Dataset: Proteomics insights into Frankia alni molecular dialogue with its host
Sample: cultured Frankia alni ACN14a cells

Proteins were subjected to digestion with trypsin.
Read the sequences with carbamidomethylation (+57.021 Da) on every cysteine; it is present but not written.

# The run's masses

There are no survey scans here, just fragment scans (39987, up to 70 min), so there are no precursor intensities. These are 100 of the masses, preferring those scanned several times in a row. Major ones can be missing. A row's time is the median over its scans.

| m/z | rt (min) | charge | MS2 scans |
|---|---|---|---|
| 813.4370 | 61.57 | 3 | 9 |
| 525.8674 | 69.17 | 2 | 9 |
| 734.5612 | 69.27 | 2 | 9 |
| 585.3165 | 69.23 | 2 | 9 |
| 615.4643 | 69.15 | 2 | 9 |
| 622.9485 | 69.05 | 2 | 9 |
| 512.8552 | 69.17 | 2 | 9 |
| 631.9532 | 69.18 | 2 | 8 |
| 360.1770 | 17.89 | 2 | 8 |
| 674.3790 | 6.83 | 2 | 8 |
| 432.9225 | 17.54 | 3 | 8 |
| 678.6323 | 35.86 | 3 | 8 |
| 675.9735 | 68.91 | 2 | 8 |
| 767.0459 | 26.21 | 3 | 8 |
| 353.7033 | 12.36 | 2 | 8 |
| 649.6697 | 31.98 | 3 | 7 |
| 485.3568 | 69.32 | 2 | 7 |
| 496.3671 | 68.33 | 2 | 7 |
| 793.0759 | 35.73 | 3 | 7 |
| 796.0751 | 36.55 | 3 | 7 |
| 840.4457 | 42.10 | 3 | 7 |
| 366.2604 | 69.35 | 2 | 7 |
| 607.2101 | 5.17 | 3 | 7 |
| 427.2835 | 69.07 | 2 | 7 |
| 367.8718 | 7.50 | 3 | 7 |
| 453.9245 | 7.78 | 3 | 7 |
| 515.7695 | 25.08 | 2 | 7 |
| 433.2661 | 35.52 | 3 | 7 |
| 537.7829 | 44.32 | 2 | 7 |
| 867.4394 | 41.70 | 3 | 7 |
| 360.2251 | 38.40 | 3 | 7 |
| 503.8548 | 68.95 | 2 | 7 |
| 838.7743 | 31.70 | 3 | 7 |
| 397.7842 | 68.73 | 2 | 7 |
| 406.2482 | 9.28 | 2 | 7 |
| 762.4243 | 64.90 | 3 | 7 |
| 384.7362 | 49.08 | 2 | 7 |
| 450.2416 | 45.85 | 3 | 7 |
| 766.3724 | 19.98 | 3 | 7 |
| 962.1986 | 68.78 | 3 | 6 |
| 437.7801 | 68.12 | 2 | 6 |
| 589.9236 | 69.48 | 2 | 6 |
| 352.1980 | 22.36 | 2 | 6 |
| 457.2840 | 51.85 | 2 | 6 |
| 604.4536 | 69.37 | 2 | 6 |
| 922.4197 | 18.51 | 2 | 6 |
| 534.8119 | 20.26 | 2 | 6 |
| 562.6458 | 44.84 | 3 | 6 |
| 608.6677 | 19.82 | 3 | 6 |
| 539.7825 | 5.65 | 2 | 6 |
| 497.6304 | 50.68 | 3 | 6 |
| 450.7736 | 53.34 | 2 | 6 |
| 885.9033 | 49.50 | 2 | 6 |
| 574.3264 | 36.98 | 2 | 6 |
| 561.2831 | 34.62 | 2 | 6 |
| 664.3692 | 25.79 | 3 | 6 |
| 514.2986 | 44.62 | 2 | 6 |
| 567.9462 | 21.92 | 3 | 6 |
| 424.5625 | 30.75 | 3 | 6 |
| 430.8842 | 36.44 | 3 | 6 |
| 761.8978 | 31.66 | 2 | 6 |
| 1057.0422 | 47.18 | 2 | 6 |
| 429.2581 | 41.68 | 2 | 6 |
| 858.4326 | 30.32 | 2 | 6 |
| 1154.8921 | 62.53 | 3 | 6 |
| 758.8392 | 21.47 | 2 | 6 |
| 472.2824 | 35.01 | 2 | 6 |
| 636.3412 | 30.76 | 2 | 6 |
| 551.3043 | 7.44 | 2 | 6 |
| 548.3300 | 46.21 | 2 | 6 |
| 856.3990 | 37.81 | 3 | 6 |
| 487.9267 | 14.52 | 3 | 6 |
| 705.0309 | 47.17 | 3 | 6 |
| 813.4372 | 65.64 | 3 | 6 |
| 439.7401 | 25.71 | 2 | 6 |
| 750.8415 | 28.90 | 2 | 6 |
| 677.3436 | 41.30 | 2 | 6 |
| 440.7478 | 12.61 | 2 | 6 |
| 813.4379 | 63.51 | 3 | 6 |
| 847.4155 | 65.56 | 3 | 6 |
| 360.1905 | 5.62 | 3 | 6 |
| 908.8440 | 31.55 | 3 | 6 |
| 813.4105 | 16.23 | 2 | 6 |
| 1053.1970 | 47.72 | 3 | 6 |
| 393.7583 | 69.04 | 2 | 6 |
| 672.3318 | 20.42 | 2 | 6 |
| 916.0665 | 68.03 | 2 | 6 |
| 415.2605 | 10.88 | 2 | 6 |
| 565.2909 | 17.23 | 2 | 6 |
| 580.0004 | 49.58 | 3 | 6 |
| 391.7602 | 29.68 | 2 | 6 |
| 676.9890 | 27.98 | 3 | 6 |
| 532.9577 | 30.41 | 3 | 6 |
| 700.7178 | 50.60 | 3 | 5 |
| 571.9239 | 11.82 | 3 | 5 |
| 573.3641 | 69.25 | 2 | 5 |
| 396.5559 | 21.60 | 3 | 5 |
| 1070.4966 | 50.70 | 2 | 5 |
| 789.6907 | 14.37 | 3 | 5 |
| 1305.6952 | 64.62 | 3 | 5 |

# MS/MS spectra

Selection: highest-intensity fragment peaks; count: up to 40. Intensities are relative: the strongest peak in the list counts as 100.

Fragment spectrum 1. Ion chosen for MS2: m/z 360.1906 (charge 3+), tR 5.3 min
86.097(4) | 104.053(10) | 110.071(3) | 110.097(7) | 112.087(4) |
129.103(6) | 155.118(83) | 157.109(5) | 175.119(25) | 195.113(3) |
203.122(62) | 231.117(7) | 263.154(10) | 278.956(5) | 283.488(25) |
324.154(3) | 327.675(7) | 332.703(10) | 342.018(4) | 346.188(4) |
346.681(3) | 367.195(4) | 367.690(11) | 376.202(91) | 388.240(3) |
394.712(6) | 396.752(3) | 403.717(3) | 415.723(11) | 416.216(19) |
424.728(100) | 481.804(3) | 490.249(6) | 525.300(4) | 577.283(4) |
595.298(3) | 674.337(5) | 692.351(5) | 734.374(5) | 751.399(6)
Top hit: VMPPEHGRR, very high, 99%
From: Oxidoreductase (FRAAL2452, Q0RMZ5)
Matched peaks: 104.05 (Imm-M), 110.07 (Imm-H), 112.09 (Imm-R-NH3), 157.11 (y1-H2O+), 175.12 (y1+), 195.11 (internal PP), 203.12 (a2+), 231.12 (b2+), 263.15 (y4++), 283.49 (y7+++), 324.15 (internal PPE), 327.68 (y5++), 367.20 (y6-H2O++), 367.69 (y6-NH3++), 376.20 (y6++), 388.24 (y3+), 415.72 (y7-H2O++), 416.22 (y7-NH3++), 424.73 (y7++), 490.25 (y8++), 525.30 (y4+), 577.28 (internal PEHGR), 674.34 (internal PPEHGR), 734.37 (y6-NH3+), 751.40 (y6+)

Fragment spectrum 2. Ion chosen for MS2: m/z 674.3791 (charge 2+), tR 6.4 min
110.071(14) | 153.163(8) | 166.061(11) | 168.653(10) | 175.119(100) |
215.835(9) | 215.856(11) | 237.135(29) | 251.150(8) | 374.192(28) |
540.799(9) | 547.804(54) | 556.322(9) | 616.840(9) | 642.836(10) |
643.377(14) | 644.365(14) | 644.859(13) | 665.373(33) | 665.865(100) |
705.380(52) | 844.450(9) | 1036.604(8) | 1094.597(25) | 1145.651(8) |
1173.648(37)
Top hit: VHHLRPAPGAHR, high, 90%
From: Large ribosomal subunit protein uL15 (rplO, Q0RRQ2)
Matched peaks: 110.07 (Imm-H), 175.12 (y1+), 237.14 (b2+), 251.15 (internal HL), 374.19 (b3+), 547.80 (y10-NH3++), 556.32 (y10++), 643.38 (b5+), 665.37 (parent-H2O++), 665.87 (parent-NH3++), 705.38 (y7+), 844.45 (y8-NH3+), 1094.60 (y10-NH3+), 1145.65 (a11+), 1173.65 (b11+)

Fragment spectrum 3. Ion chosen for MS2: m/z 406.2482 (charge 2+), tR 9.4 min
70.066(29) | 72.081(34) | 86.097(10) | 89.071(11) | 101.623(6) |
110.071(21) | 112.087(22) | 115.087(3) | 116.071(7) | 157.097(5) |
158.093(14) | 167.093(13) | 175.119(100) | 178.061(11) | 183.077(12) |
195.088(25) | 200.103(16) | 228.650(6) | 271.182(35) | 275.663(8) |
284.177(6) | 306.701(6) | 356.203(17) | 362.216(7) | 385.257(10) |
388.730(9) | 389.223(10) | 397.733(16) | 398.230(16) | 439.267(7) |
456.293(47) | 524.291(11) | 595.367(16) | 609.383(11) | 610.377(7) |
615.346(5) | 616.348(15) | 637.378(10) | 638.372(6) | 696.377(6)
Top hit: AQRPALR, very high, 98%
From: Molecular chaperone Hsp18 (Small heat shock protein) (Hsp18, Q0RIJ5)
Matched peaks: 70.07 (Imm-P), 86.10 (Imm-L/I), 112.09 (Imm-R-NH3), 158.09 (y1-NH3+), 175.12 (y1+), 183.08 (b2-NH3+), 200.10 (b2+), 228.65 (y4++), 306.70 (y5++), 356.20 (b3+), 362.22 (y6-NH3++), 397.73 (parent-NH3++), 439.27 (y4-NH3+), 456.29 (y4+), 524.29 (b5+), 595.37 (y5-NH3+), 609.38 (a6+), 637.38 (b6+)

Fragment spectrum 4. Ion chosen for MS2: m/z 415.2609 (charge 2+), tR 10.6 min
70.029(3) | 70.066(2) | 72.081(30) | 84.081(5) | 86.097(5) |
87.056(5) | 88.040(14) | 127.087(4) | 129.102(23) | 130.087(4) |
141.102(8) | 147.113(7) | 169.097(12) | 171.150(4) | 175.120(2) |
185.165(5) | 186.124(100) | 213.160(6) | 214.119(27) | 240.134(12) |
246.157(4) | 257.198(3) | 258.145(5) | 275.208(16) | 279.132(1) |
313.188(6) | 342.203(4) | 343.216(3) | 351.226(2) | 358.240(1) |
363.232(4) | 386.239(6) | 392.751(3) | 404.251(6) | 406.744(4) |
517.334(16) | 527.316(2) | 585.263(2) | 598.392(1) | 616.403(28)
Top hit: NVVLEKK, very high, 99%
From: Chaperonin GroEL 4 (groEL4, Q0RB64) (or a close relative)
Matched peaks: 72.08 (Imm-V), 84.08 (Imm-K-NH3), 86.10 (Imm-L/I), 87.06 (a1+), 129.10 (y1-H2O+), 130.09 (y1-NH3+), 147.11 (y1+), 185.17 (internal VL-CO), 186.12 (a2+), 213.16 (internal VL), 214.12 (b2+), 240.13 (internal EK-H2O), 257.20 (y2-H2O+), 258.15 (internal EK), 275.21 (y2+), 313.19 (b3+), 342.20 (internal VLE), 358.24 (y6++), 386.24 (y3-H2O+), 404.25 (y3+), 406.74 (parent-NH3++), 517.33 (y4+), 598.39 (y5-H2O+), 616.40 (y5+)

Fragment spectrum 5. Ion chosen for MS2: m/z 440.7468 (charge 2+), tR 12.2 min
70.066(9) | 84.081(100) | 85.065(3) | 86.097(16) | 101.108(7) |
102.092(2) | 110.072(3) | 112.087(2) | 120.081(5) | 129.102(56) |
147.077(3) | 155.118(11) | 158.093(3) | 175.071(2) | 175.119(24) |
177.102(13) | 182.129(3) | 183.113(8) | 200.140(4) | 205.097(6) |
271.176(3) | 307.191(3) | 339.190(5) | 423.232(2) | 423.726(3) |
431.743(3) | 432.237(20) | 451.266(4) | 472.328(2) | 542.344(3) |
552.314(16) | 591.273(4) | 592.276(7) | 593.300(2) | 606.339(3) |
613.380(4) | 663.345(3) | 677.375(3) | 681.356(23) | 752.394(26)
Top hit: KAETYLR, very high, 99%
From: Glutamine synthetase (glnA, Q0RFE4)
Matched peaks: 84.08 (Imm-K-NH3), 86.10 (Imm-L/I), 101.11 (a1+), 112.09 (Imm-R-NH3), 158.09 (y1-NH3+), 175.12 (y1+), 182.13 (b2-H2O+), 183.11 (b2-NH3+), 200.14 (b2+), 271.18 (y2-NH3+), 431.74 (parent-H2O++), 432.24 (parent-NH3++), 451.27 (y3+), 552.31 (y4+), 663.35 (y5-H2O+), 681.36 (y5+), 752.39 (y6+)

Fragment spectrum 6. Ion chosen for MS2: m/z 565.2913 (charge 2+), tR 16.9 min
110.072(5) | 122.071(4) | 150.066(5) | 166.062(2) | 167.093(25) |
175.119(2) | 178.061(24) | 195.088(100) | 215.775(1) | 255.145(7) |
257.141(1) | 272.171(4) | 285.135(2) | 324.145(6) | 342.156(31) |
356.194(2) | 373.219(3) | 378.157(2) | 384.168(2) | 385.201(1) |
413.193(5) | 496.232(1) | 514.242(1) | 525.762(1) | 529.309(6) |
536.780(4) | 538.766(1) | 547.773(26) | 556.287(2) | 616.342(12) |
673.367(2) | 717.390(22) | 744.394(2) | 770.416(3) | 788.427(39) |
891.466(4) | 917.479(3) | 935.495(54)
Top hit: GHFATSGVTPR, very high, 99%
From: Large ribosomal subunit protein uL3 (rplC, Q0RRS1)
Matched peaks: 110.07 (Imm-H), 167.09 (a2+), 175.12 (y1+), 195.09 (b2+), 255.15 (y2-NH3+), 257.14 (internal HF-CO), 272.17 (y2+), 285.14 (internal HF), 324.15 (b3-H2O+), 342.16 (b3+), 356.19 (y3-NH3+), 373.22 (y3+), 385.20 (a4+), 413.19 (b4+), 496.23 (b5-H2O+), 514.24 (b5+), 529.31 (y5+), 536.78 (y10++), 556.29 (parent-H2O++), 616.34 (y6+), 717.39 (y7+), 770.42 (y8-H2O+), 788.43 (y8+), 917.48 (y9-H2O+), 935.50 (y9+)

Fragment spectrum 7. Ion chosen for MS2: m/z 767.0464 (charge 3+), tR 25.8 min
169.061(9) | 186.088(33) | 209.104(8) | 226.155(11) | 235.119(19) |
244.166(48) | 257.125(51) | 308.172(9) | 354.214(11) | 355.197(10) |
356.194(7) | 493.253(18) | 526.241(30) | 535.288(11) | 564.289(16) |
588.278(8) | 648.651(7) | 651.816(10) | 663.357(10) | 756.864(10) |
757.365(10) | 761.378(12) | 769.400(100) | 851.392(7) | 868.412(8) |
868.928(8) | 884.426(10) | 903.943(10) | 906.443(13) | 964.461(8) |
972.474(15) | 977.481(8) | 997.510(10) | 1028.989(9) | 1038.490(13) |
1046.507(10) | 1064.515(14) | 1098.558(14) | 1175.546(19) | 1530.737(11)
Top hit: GQAVHAVQDASHTLDPHYQPK, very high, 99%
From: N-acetylmuramoyl-L-alanine amidase (Cell wall hydrolase) (Autolysin) (FRAAL2794, Q0RM14)
Matched peaks: 169.06 (b2-NH3+), 186.09 (b2+), 209.10 (internal HA), 226.16 (y2-H2O+), 235.12 (internal PH), 244.17 (y2+), 257.13 (b3+), 308.17 (internal AVH), 354.21 (y3-H2O+), 355.20 (y3-NH3+), 356.19 (b4+), 493.25 (b5+), 526.24 (internal PHYQ), 535.29 (y4+), 564.29 (b6+), 651.82 (b13++), 663.36 (b7+), 756.86 (b15-H2O++), 757.37 (b15-H2O++ 13C), 761.38 (parent-NH3+++), 769.40 (y6+), 884.43 (y7+), 903.94 (y16++), 906.44 (b9+), 964.46 (b18++), 972.47 (y17++), 977.48 (b10+), 997.51 (y8+), 1046.51 (b11-H2O+), 1064.52 (b11+), 1098.56 (y9+), 1530.74 (b15+)

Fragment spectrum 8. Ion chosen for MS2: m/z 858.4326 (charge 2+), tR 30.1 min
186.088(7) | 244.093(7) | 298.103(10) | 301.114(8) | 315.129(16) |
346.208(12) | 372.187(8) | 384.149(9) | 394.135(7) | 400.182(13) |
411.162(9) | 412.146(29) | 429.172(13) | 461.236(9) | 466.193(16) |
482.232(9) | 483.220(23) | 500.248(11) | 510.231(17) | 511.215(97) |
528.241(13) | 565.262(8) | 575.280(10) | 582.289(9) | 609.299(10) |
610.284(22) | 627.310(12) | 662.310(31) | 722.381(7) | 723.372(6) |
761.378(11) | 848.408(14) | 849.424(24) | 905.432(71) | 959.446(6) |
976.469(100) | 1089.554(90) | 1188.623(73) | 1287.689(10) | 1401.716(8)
Top hit: QGENVVIAGSVSNDQAK, very high, 99%
From: Anti-oxydant protein, AhpC/TSA family (FRAAL0302, Q0RTW8)
Matched peaks: 186.09 (b2+), 244.09 (internal EN), 298.10 (b3-NH3+), 301.11 (internal GEN), 315.13 (b3+), 346.21 (y3+), 400.18 (internal GENV), 411.16 (b4-H2O+), 412.15 (b4-NH3+), 429.17 (b4+), 461.24 (y4+), 500.25 (a5+), 510.23 (b5-H2O+), 511.22 (b5-NH3+), 528.24 (b5+), 575.28 (y5+), 609.30 (b6-H2O+), 610.28 (b6-NH3+), 627.31 (b6+), 662.31 (y6+), 722.38 (b7-H2O+), 723.37 (b7-NH3+), 761.38 (y7+), 848.41 (y8+), 849.42 (parent-H2O++), 905.43 (y9+), 959.45 (y10-NH3+), 976.47 (y10+), 1089.55 (y11+), 1188.62 (y12+), 1287.69 (y13+)

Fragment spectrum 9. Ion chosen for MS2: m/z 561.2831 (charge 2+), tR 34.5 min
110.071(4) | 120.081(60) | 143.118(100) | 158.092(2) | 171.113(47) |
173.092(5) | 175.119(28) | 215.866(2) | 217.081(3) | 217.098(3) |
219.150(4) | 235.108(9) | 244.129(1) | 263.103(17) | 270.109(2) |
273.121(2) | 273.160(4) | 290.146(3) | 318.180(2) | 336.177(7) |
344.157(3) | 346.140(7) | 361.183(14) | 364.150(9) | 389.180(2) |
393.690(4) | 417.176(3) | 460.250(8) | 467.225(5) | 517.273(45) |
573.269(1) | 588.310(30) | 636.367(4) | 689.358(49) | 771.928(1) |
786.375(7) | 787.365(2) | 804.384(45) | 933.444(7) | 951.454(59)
Top hit: AVFDTAGVADR, very high, 99%
From: Stress-inducible protein putative adenine nucleotide-binding domain (FRAAL4243, Q0RHY8)
Matched peaks: 120.08 (Imm-F), 143.12 (a2+), 158.09 (y1-NH3+), 171.11 (b2+), 173.09 (internal TA), 175.12 (y1+), 217.08 (internal DT), 235.11 (internal FD-CO), 263.10 (internal FD), 273.12 (y2-NH3+), 290.15 (y2+), 318.18 (b3+), 336.18 (y7-H2O++), 344.16 (y3-NH3+), 346.14 (internal FDT-H2O), 361.18 (y3+), 364.15 (internal FDT), 393.69 (y8-H2O++), 460.25 (y4+), 467.23 (y9-H2O++), 517.27 (y5+), 588.31 (y6+), 689.36 (y7+), 786.38 (y8-H2O+), 787.37 (y8-NH3+), 804.38 (y8+), 933.44 (y9-H2O+), 951.45 (y9+)

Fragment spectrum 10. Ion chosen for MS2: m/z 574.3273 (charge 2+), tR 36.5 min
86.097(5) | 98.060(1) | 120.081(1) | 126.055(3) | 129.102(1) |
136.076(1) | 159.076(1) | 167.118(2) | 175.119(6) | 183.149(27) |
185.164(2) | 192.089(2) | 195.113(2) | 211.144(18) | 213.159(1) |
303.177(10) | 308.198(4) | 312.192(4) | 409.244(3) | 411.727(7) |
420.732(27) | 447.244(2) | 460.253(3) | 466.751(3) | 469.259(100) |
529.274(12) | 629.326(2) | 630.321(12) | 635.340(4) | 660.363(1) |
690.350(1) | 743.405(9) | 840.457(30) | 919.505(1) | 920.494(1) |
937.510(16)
Top hit: PLPPLTPEQR, very high, 99%
From: Integration host factor-like protein (Partial) putative coiled-coil domain (FRAAL5232, Q0RF83)
Matched peaks: 86.10 (Imm-L/I), 167.12 (internal PP-CO), 175.12 (y1+), 183.15 (a2+), 195.11 (internal PP), 211.14 (b2+), 303.18 (y2+), 308.20 (b3+), 312.19 (internal PLT), 409.24 (internal PPLT), 411.73 (y7-H2O++), 420.73 (y7++), 460.25 (y8-H2O++), 469.26 (y8++), 529.27 (y4+), 630.32 (y5+), 635.34 (internal PPLTPE), 743.41 (y6+), 840.46 (y7+), 919.51 (y8-H2O+), 937.51 (y8+)

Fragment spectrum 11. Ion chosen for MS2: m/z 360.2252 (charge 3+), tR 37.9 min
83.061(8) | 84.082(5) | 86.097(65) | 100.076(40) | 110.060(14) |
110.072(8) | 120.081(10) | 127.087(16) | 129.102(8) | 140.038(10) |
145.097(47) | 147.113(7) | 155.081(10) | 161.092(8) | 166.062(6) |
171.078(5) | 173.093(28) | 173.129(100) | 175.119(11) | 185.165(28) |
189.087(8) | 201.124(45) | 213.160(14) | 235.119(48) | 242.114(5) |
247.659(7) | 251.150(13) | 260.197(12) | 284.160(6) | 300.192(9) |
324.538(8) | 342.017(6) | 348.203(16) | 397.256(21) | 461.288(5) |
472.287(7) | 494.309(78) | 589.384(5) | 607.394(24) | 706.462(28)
Top hit: ATSLVLPHLK, very high, 99%
From: Glyceraldehyde-3-phosphate dehydrogenase A (gapA, Q0RH05)
Matched peaks: 84.08 (Imm-K-NH3), 86.10 (Imm-L/I), 110.07 (Imm-H), 129.10 (y1-H2O+), 145.10 (a2+), 147.11 (y1+), 155.08 (b2-H2O+), 161.09 (internal TS-CO), 171.08 (internal TS-H2O), 173.09 (b2+), 173.13 (internal SL-CO), 185.17 (internal LV-CO), 189.09 (internal TS), 201.12 (internal SL), 213.16 (internal LV), 235.12 (internal PH), 242.11 (b3-H2O+), 247.66 (y4++), 251.15 (internal HL), 260.20 (y2+), 300.19 (internal SLV), 348.20 (internal LPH), 397.26 (y3+), 461.29 (internal LPHL), 494.31 (y4+), 607.39 (y5+), 706.46 (y6+)

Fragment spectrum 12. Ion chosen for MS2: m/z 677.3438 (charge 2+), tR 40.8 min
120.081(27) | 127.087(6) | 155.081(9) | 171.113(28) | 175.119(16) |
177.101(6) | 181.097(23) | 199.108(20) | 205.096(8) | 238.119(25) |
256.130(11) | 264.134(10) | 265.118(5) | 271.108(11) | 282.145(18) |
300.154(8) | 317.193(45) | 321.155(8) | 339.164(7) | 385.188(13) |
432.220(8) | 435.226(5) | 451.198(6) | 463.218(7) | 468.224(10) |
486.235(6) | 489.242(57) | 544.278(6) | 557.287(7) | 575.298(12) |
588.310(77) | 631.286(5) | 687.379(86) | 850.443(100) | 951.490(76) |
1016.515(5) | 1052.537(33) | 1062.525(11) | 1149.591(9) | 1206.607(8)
Top hit: FGPTTYVVGDAAR, very high, 99%
From: Acetate--CoA ligase (acs, Q0RDF8)
Matched peaks: 120.08 (Imm-F), 127.09 (internal GP-CO), 155.08 (internal GP), 171.11 (internal PT-CO), 175.12 (y1+), 177.10 (a2+), 181.10 (internal PT-H2O), 199.11 (internal PT), 205.10 (b2+), 238.12 (internal GPT-H2O), 256.13 (internal GPT), 265.12 (internal TY), 282.15 (internal PTT-H2O), 300.15 (internal PTT), 317.19 (y3+), 385.19 (b4-H2O+), 432.22 (y4+), 463.22 (internal PTTY), 486.24 (b5-H2O+), 489.24 (y5+), 575.30 (y11++), 588.31 (y6+), 687.38 (y7+), 850.44 (y8+), 951.49 (y9+), 1052.54 (y10+), 1149.59 (y11+), 1206.61 (y12+)

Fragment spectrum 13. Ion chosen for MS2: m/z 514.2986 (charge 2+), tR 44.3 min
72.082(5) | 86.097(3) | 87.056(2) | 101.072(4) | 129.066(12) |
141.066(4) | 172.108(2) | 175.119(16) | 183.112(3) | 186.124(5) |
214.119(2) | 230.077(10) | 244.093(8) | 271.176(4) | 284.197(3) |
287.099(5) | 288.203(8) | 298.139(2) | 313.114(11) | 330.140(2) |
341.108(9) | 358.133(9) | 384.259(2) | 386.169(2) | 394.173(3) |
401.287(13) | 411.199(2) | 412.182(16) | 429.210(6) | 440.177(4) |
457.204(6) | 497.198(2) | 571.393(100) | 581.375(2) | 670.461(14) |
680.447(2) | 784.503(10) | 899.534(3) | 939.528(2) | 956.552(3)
Top hit: AGDNVGLLLR, very high, 99%
From: Elongation factor Tu (tuf, Q0RRS3)
Matched peaks: 72.08 (Imm-V), 86.10 (Imm-L/I), 87.06 (Imm-N), 101.07 (a2+), 129.07 (b2+), 175.12 (y1+), 186.12 (internal NV-CO), 214.12 (internal NV), 230.08 (internal DN), 244.09 (b3+), 271.18 (y2-NH3+), 284.20 (internal GLL), 287.10 (internal GDN), 288.20 (y2+), 330.14 (a4+), 341.11 (b4-NH3+), 358.13 (b4+), 384.26 (y3-NH3+), 386.17 (internal GDNV), 401.29 (y3+), 429.21 (a5+), 440.18 (b5-NH3+), 457.20 (b5+), 497.20 (b6-NH3+), 571.39 (y5+), 670.46 (y6+), 784.50 (y7+), 899.53 (y8+), 939.53 (y9-NH3+), 956.55 (y9+)

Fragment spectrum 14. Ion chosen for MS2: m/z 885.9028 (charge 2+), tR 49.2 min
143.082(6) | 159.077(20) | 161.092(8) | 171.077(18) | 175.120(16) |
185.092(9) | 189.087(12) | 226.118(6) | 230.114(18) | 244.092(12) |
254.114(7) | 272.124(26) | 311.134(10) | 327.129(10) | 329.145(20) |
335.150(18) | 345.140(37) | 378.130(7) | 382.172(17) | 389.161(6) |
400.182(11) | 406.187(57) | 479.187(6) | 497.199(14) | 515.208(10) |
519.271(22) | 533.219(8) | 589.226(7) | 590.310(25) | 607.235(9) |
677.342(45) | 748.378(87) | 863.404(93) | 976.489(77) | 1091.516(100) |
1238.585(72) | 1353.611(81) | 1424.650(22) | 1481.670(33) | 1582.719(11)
Top hit: STTGADFDLDASAIACR, very high, 99%
From: Tellurium resistance protein terE (terE, Q0RDE6)
Matched peaks: 159.08 (internal TG), 161.09 (a2+), 171.08 (b2-H2O+), 175.12 (y1+), 189.09 (b2+), 230.11 (internal TGA), 244.09 (internal GAD), 272.12 (b3-H2O+), 329.15 (b4-H2O+), 335.15 (y2+), 345.14 (internal TGAD), 378.13 (internal DFD), 389.16 (y3-NH3+), 400.18 (b5-H2O+), 406.19 (y3+), 515.21 (b6-H2O+), 519.27 (y4+), 533.22 (b6+), 590.31 (y5+), 677.34 (y6+), 748.38 (y7+), 863.40 (y8+), 976.49 (y9+), 1091.52 (y10+), 1238.59 (y11+), 1353.61 (y12+), 1424.65 (y13+), 1481.67 (y14+), 1582.72 (y15+)

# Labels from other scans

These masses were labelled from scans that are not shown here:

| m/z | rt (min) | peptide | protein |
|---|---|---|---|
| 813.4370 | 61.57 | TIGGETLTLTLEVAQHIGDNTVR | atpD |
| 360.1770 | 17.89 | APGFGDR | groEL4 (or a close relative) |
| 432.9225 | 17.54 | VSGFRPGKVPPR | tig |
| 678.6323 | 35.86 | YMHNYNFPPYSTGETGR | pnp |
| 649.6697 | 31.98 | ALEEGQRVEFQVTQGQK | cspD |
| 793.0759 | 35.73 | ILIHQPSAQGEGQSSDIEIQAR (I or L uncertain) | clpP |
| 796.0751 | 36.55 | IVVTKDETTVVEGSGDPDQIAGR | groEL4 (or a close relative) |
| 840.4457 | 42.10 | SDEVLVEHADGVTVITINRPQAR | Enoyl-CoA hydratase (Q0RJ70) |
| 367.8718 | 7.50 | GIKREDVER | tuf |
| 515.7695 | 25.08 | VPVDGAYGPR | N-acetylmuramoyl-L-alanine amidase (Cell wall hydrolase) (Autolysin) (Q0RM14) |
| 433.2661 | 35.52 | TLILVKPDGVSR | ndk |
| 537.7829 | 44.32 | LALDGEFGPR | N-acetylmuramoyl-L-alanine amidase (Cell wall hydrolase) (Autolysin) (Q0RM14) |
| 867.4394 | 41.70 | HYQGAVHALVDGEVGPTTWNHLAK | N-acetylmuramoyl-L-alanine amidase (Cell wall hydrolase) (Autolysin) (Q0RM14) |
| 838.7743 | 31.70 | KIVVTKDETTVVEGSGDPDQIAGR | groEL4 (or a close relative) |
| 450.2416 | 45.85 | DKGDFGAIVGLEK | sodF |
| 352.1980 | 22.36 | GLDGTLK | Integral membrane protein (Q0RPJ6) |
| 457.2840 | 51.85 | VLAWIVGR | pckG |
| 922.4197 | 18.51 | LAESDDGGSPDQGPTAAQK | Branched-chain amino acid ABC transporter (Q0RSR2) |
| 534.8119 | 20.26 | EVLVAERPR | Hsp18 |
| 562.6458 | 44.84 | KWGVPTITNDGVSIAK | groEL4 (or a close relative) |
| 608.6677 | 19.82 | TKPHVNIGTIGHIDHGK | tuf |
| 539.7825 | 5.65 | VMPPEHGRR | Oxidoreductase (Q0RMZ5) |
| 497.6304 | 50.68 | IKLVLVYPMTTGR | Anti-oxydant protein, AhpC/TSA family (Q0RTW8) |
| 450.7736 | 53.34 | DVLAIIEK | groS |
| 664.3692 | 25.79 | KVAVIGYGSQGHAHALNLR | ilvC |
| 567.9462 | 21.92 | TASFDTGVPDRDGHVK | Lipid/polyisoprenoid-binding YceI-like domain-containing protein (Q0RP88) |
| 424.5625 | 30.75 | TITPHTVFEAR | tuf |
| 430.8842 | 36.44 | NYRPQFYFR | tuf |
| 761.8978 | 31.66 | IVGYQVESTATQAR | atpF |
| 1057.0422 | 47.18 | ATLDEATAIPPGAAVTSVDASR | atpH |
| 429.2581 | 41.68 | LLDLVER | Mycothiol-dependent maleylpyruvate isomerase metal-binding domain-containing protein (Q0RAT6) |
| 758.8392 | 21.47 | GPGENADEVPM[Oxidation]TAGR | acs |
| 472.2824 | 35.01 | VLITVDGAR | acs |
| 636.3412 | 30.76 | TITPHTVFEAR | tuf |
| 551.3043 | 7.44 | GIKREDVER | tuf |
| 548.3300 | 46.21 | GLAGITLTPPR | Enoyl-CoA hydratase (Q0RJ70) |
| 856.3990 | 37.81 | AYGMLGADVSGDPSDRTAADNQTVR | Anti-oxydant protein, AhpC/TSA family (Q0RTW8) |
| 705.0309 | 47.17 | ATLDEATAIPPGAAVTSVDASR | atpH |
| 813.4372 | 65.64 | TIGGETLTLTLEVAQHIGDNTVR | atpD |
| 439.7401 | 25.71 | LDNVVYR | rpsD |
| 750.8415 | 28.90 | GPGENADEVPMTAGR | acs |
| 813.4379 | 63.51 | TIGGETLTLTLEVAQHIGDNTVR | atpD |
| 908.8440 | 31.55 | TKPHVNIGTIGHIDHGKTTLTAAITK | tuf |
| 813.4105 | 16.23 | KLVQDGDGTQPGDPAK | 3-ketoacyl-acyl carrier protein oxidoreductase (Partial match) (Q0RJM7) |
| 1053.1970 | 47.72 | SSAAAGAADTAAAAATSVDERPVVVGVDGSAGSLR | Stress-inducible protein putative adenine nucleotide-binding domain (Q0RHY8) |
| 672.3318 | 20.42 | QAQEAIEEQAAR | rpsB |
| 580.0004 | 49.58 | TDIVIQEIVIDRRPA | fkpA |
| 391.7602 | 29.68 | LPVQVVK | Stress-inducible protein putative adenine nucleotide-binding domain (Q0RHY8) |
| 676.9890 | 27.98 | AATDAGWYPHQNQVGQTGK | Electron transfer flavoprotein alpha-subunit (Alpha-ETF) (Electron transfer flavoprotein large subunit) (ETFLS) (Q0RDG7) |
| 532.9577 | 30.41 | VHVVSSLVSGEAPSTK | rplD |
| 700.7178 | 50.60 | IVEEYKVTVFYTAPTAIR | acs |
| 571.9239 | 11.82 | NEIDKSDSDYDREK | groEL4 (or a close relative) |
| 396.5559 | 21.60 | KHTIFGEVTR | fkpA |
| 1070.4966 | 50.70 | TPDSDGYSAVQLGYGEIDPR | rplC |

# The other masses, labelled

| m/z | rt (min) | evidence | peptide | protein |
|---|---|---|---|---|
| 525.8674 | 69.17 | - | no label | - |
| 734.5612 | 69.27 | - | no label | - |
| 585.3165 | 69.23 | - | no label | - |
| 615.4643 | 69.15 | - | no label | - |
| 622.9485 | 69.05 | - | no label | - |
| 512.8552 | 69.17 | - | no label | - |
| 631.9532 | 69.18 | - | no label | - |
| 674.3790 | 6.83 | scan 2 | VHHLRPAPGAHR | rplO |
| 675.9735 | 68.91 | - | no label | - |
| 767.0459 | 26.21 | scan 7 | GQAVHAVQDASHTLDPHYQPK | N-acetylmuramoyl-L-alanine amidase (Cell wall hydrolase) (Autolysin) (Q0RM14) |
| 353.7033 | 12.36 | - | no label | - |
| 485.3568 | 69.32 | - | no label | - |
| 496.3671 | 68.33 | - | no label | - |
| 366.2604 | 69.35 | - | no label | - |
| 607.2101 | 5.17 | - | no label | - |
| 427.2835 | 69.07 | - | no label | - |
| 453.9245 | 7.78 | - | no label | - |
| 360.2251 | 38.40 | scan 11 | ATSLVLPHLK | gapA |
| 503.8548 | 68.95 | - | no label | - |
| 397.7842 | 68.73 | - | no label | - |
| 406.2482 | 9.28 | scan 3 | AQRPALR | Hsp18 |
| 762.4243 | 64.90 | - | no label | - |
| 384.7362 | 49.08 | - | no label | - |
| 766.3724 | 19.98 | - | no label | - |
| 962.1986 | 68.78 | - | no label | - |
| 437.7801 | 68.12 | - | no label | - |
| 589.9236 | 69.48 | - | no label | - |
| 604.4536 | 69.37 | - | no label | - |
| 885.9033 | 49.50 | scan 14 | STTGADFDLDASAIACR | terE |
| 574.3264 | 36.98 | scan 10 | PLPPLTPEQR | Integration host factor-like protein (Partial) putative coiled-coil domain (Q0RF83) |
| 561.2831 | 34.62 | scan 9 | AVFDTAGVADR | Stress-inducible protein putative adenine nucleotide-binding domain (Q0RHY8) |
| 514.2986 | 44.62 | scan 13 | AGDNVGLLLR | tuf |
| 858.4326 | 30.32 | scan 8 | QGENVVIAGSVSNDQAK | Anti-oxydant protein, AhpC/TSA family (Q0RTW8) |
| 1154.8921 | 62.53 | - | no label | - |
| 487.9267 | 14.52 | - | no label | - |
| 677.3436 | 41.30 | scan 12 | FGPTTYVVGDAAR | acs |
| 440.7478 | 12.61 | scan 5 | KAETYLR | glnA |
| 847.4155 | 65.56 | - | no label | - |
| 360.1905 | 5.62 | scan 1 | VMPPEHGRR | Oxidoreductase (Q0RMZ5) |
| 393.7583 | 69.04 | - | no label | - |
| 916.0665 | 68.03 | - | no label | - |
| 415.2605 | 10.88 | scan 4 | NVVLEKK | groEL4 (or a close relative) |
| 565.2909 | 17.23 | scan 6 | GHFATSGVTPR | rplC |
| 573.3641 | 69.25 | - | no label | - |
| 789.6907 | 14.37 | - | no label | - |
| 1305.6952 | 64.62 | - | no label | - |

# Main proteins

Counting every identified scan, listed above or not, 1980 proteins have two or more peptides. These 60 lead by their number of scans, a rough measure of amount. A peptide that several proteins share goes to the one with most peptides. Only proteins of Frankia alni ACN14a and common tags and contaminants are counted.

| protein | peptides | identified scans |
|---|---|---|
| Chaperonin GroEL 4 (groEL4, Q0RB64) | 92 | 509 |
| Elongation factor Tu (tuf, Q0RRS3) | 47 | 335 |
| Molecular chaperone Hsp18 (Small heat shock protein) (Hsp18, Q0RIJ5) | 22 | 170 |
| Acetate--CoA ligase (acs, Q0RDF8) | 40 | 168 |
| DNA-directed RNA polymerase subunit beta' (rpoC, Q0RRS9) | 90 | 162 |
| Isocitrate dehydrogenase [NADP] (icd, Q0RKL6) | 55 | 160 |
| Chaperonin GroEL 1 (groEL1, Q0RRL9) | 34 | 158 |
| DNA-directed RNA polymerase subunit beta (rpoB, Q0RRT0) | 72 | 155 |
| Chaperone protein DnaK (dnaK, Q0RBC4) | 50 | 154 |
| Ketol-acid reductoisomerase (NADP(+)) (ilvC, Q0RDI8) | 33 | 145 |
| Dihydrolipoamide acetyltransferase component of pyruvate dehydrogenase complex (sucB, Q0RFF3) | 37 | 143 |
| ATP synthase subunit alpha (atpA, Q0RDB2) | 49 | 142 |
| ATP synthase subunit beta (atpD, Q0RDB4) | 29 | 139 |
| Polyribonucleotide nucleotidyltransferase (pnp, Q0RDT1) | 55 | 137 |
| Phosphoenolpyruvate carboxykinase [GTP] (pckG, Q0RCJ7) | 46 | 132 |
| Stress-inducible protein putative adenine nucleotide-binding domain (FRAAL4243, Q0RHY8) | 39 | 131 |
| ATP-dependent protease, Hsp 100, part of multi-chaperone system with DnaK, DnaJ, and GrpE (clpB, Q0RB85) | 60 | 127 |
| succinate dehydrogenase (sdhA, Q0RE27) | 48 | 123 |
| Aconitate hydratase A (acnA, Q0RP21) | 45 | 116 |
| Anti-oxydant protein, AhpC/TSA family (FRAAL0302, Q0RTW8) | 24 | 116 |
| Glutamine synthetase (glnA, Q0RFE4) | 33 | 112 |
| Glyceraldehyde-3-phosphate dehydrogenase A (gapA, Q0RH05) | 24 | 111 |
| DNA gyrase subunit A (gyrA, Q0RUP1) | 54 | 106 |
| Elongation factor G (fusA, Q0RRS4) | 42 | 101 |
| Catalase (katA, Q0RKZ4) | 33 | 101 |
| Small ribosomal subunit protein uS2 (rpsB, Q0RDQ4) | 27 | 101 |
| N-acetylmuramoyl-L-alanine amidase (Cell wall hydrolase) (Autolysin) (FRAAL2794, Q0RM14) | 8 | 101 |
| Small ribosomal subunit protein bS1 (rpsA, Q0RPU6) | 39 | 99 |
| S-adenosylmethionine synthase (metK, Q0RF87) | 27 | 96 |
| Major cold shock protein, ssDNA-binding property (cspA, Q0RAX7) | 5 | 92 |
| Aminopeptidase N (FRAAL1858, Q0RPM3) | 47 | 91 |
| Phosphoribosylaminoimidazole-succinocarboxamide synthase (purC, Q0RB96) | 31 | 91 |
| Branched-chain amino acid ABC transporter (FRAAL0725, Q0RSR2) | 28 | 90 |
| Nitroreductase domain-containing protein (FRAAL1586, Q0RQD4) | 27 | 89 |
| Electron transfer flavoprotein alpha-subunit (Alpha-ETF) (Electron transfer flavoprotein large subunit) (ETFLS) (FRAAL5877, Q0RDG7) | 13 | 86 |
| Electron transfer flavoprotein subunit beta (fixA, Q0RDG6) | 23 | 85 |
| Pyruvate dehydrogenase E1 component (aceE, Q0RFQ0) | 41 | 83 |
| Keratin, type II cytoskeletal 1 (KRT1, P04264, Homo sapiens), a common contaminant | 40 | 83 |
| Elongation factor Ts (tsf, Q0RDQ5) | 29 | 82 |
| Large ribosomal subunit protein uL1 (rplA, Q0RRT5) | 20 | 82 |
| Malate dehydrogenase (mdh, Q0RE66) | 28 | 80 |
| Halogenase (FRAAL4634, Q0RGW0) | 34 | 79 |
| Glutamate binding protein of ABC transporter system (FRAAL5714, Q0RDX0) | 33 | 79 |
| DNA-directed RNA polymerase subunit alpha (rpoA, Q0RRP3) | 32 | 79 |
| Succinate--CoA ligase [ADP-forming] subunit beta (sucC, Q0RRK0) | 24 | 79 |
| Large ribosomal subunit protein uL5 (rplE, Q0RRQ9) | 23 | 79 |
| Fructose-bisphosphate aldolase (fbaA, Q0RBA8) | 23 | 78 |
| biotin carboxylase (accC, Q0RRE8) | 33 | 76 |
| Phosphoglycerate kinase (pgk, Q0RH06) | 30 | 76 |
| Large ribosomal subunit protein uL3 (rplC, Q0RRS1) | 24 | 75 |
| Tellurium resistance protein terE (terE, Q0RDE6) | 12 | 75 |
| Enolase (eno, Q0RCG8) | 24 | 74 |
| Small ribosomal subunit protein uS4 (rpsD, Q0RRP4) | 21 | 74 |
| D-3-phosphoglycerate dehydrogenase (serA, Q0RDI9) | 27 | 73 |
| Peptidyl-prolyl cis-trans isomerase (fkpA, Q0RB00) | 19 | 73 |
| Large ribosomal subunit protein uL15 (rplO, Q0RRQ2) | 15 | 72 |
| 2-oxoglutarate dehydrogenase, E1 component (SucA) (sucA, Q0RD67) | 47 | 71 |
| Enoyl-CoA hydratase (FRAAL3799, Q0RJ70) | 22 | 70 |
| Transcription termination factor Rho (rho, Q0RD98) | 32 | 68 |
| ATP synthase subunit delta (atpH, Q0RDB1) | 19 | 68 |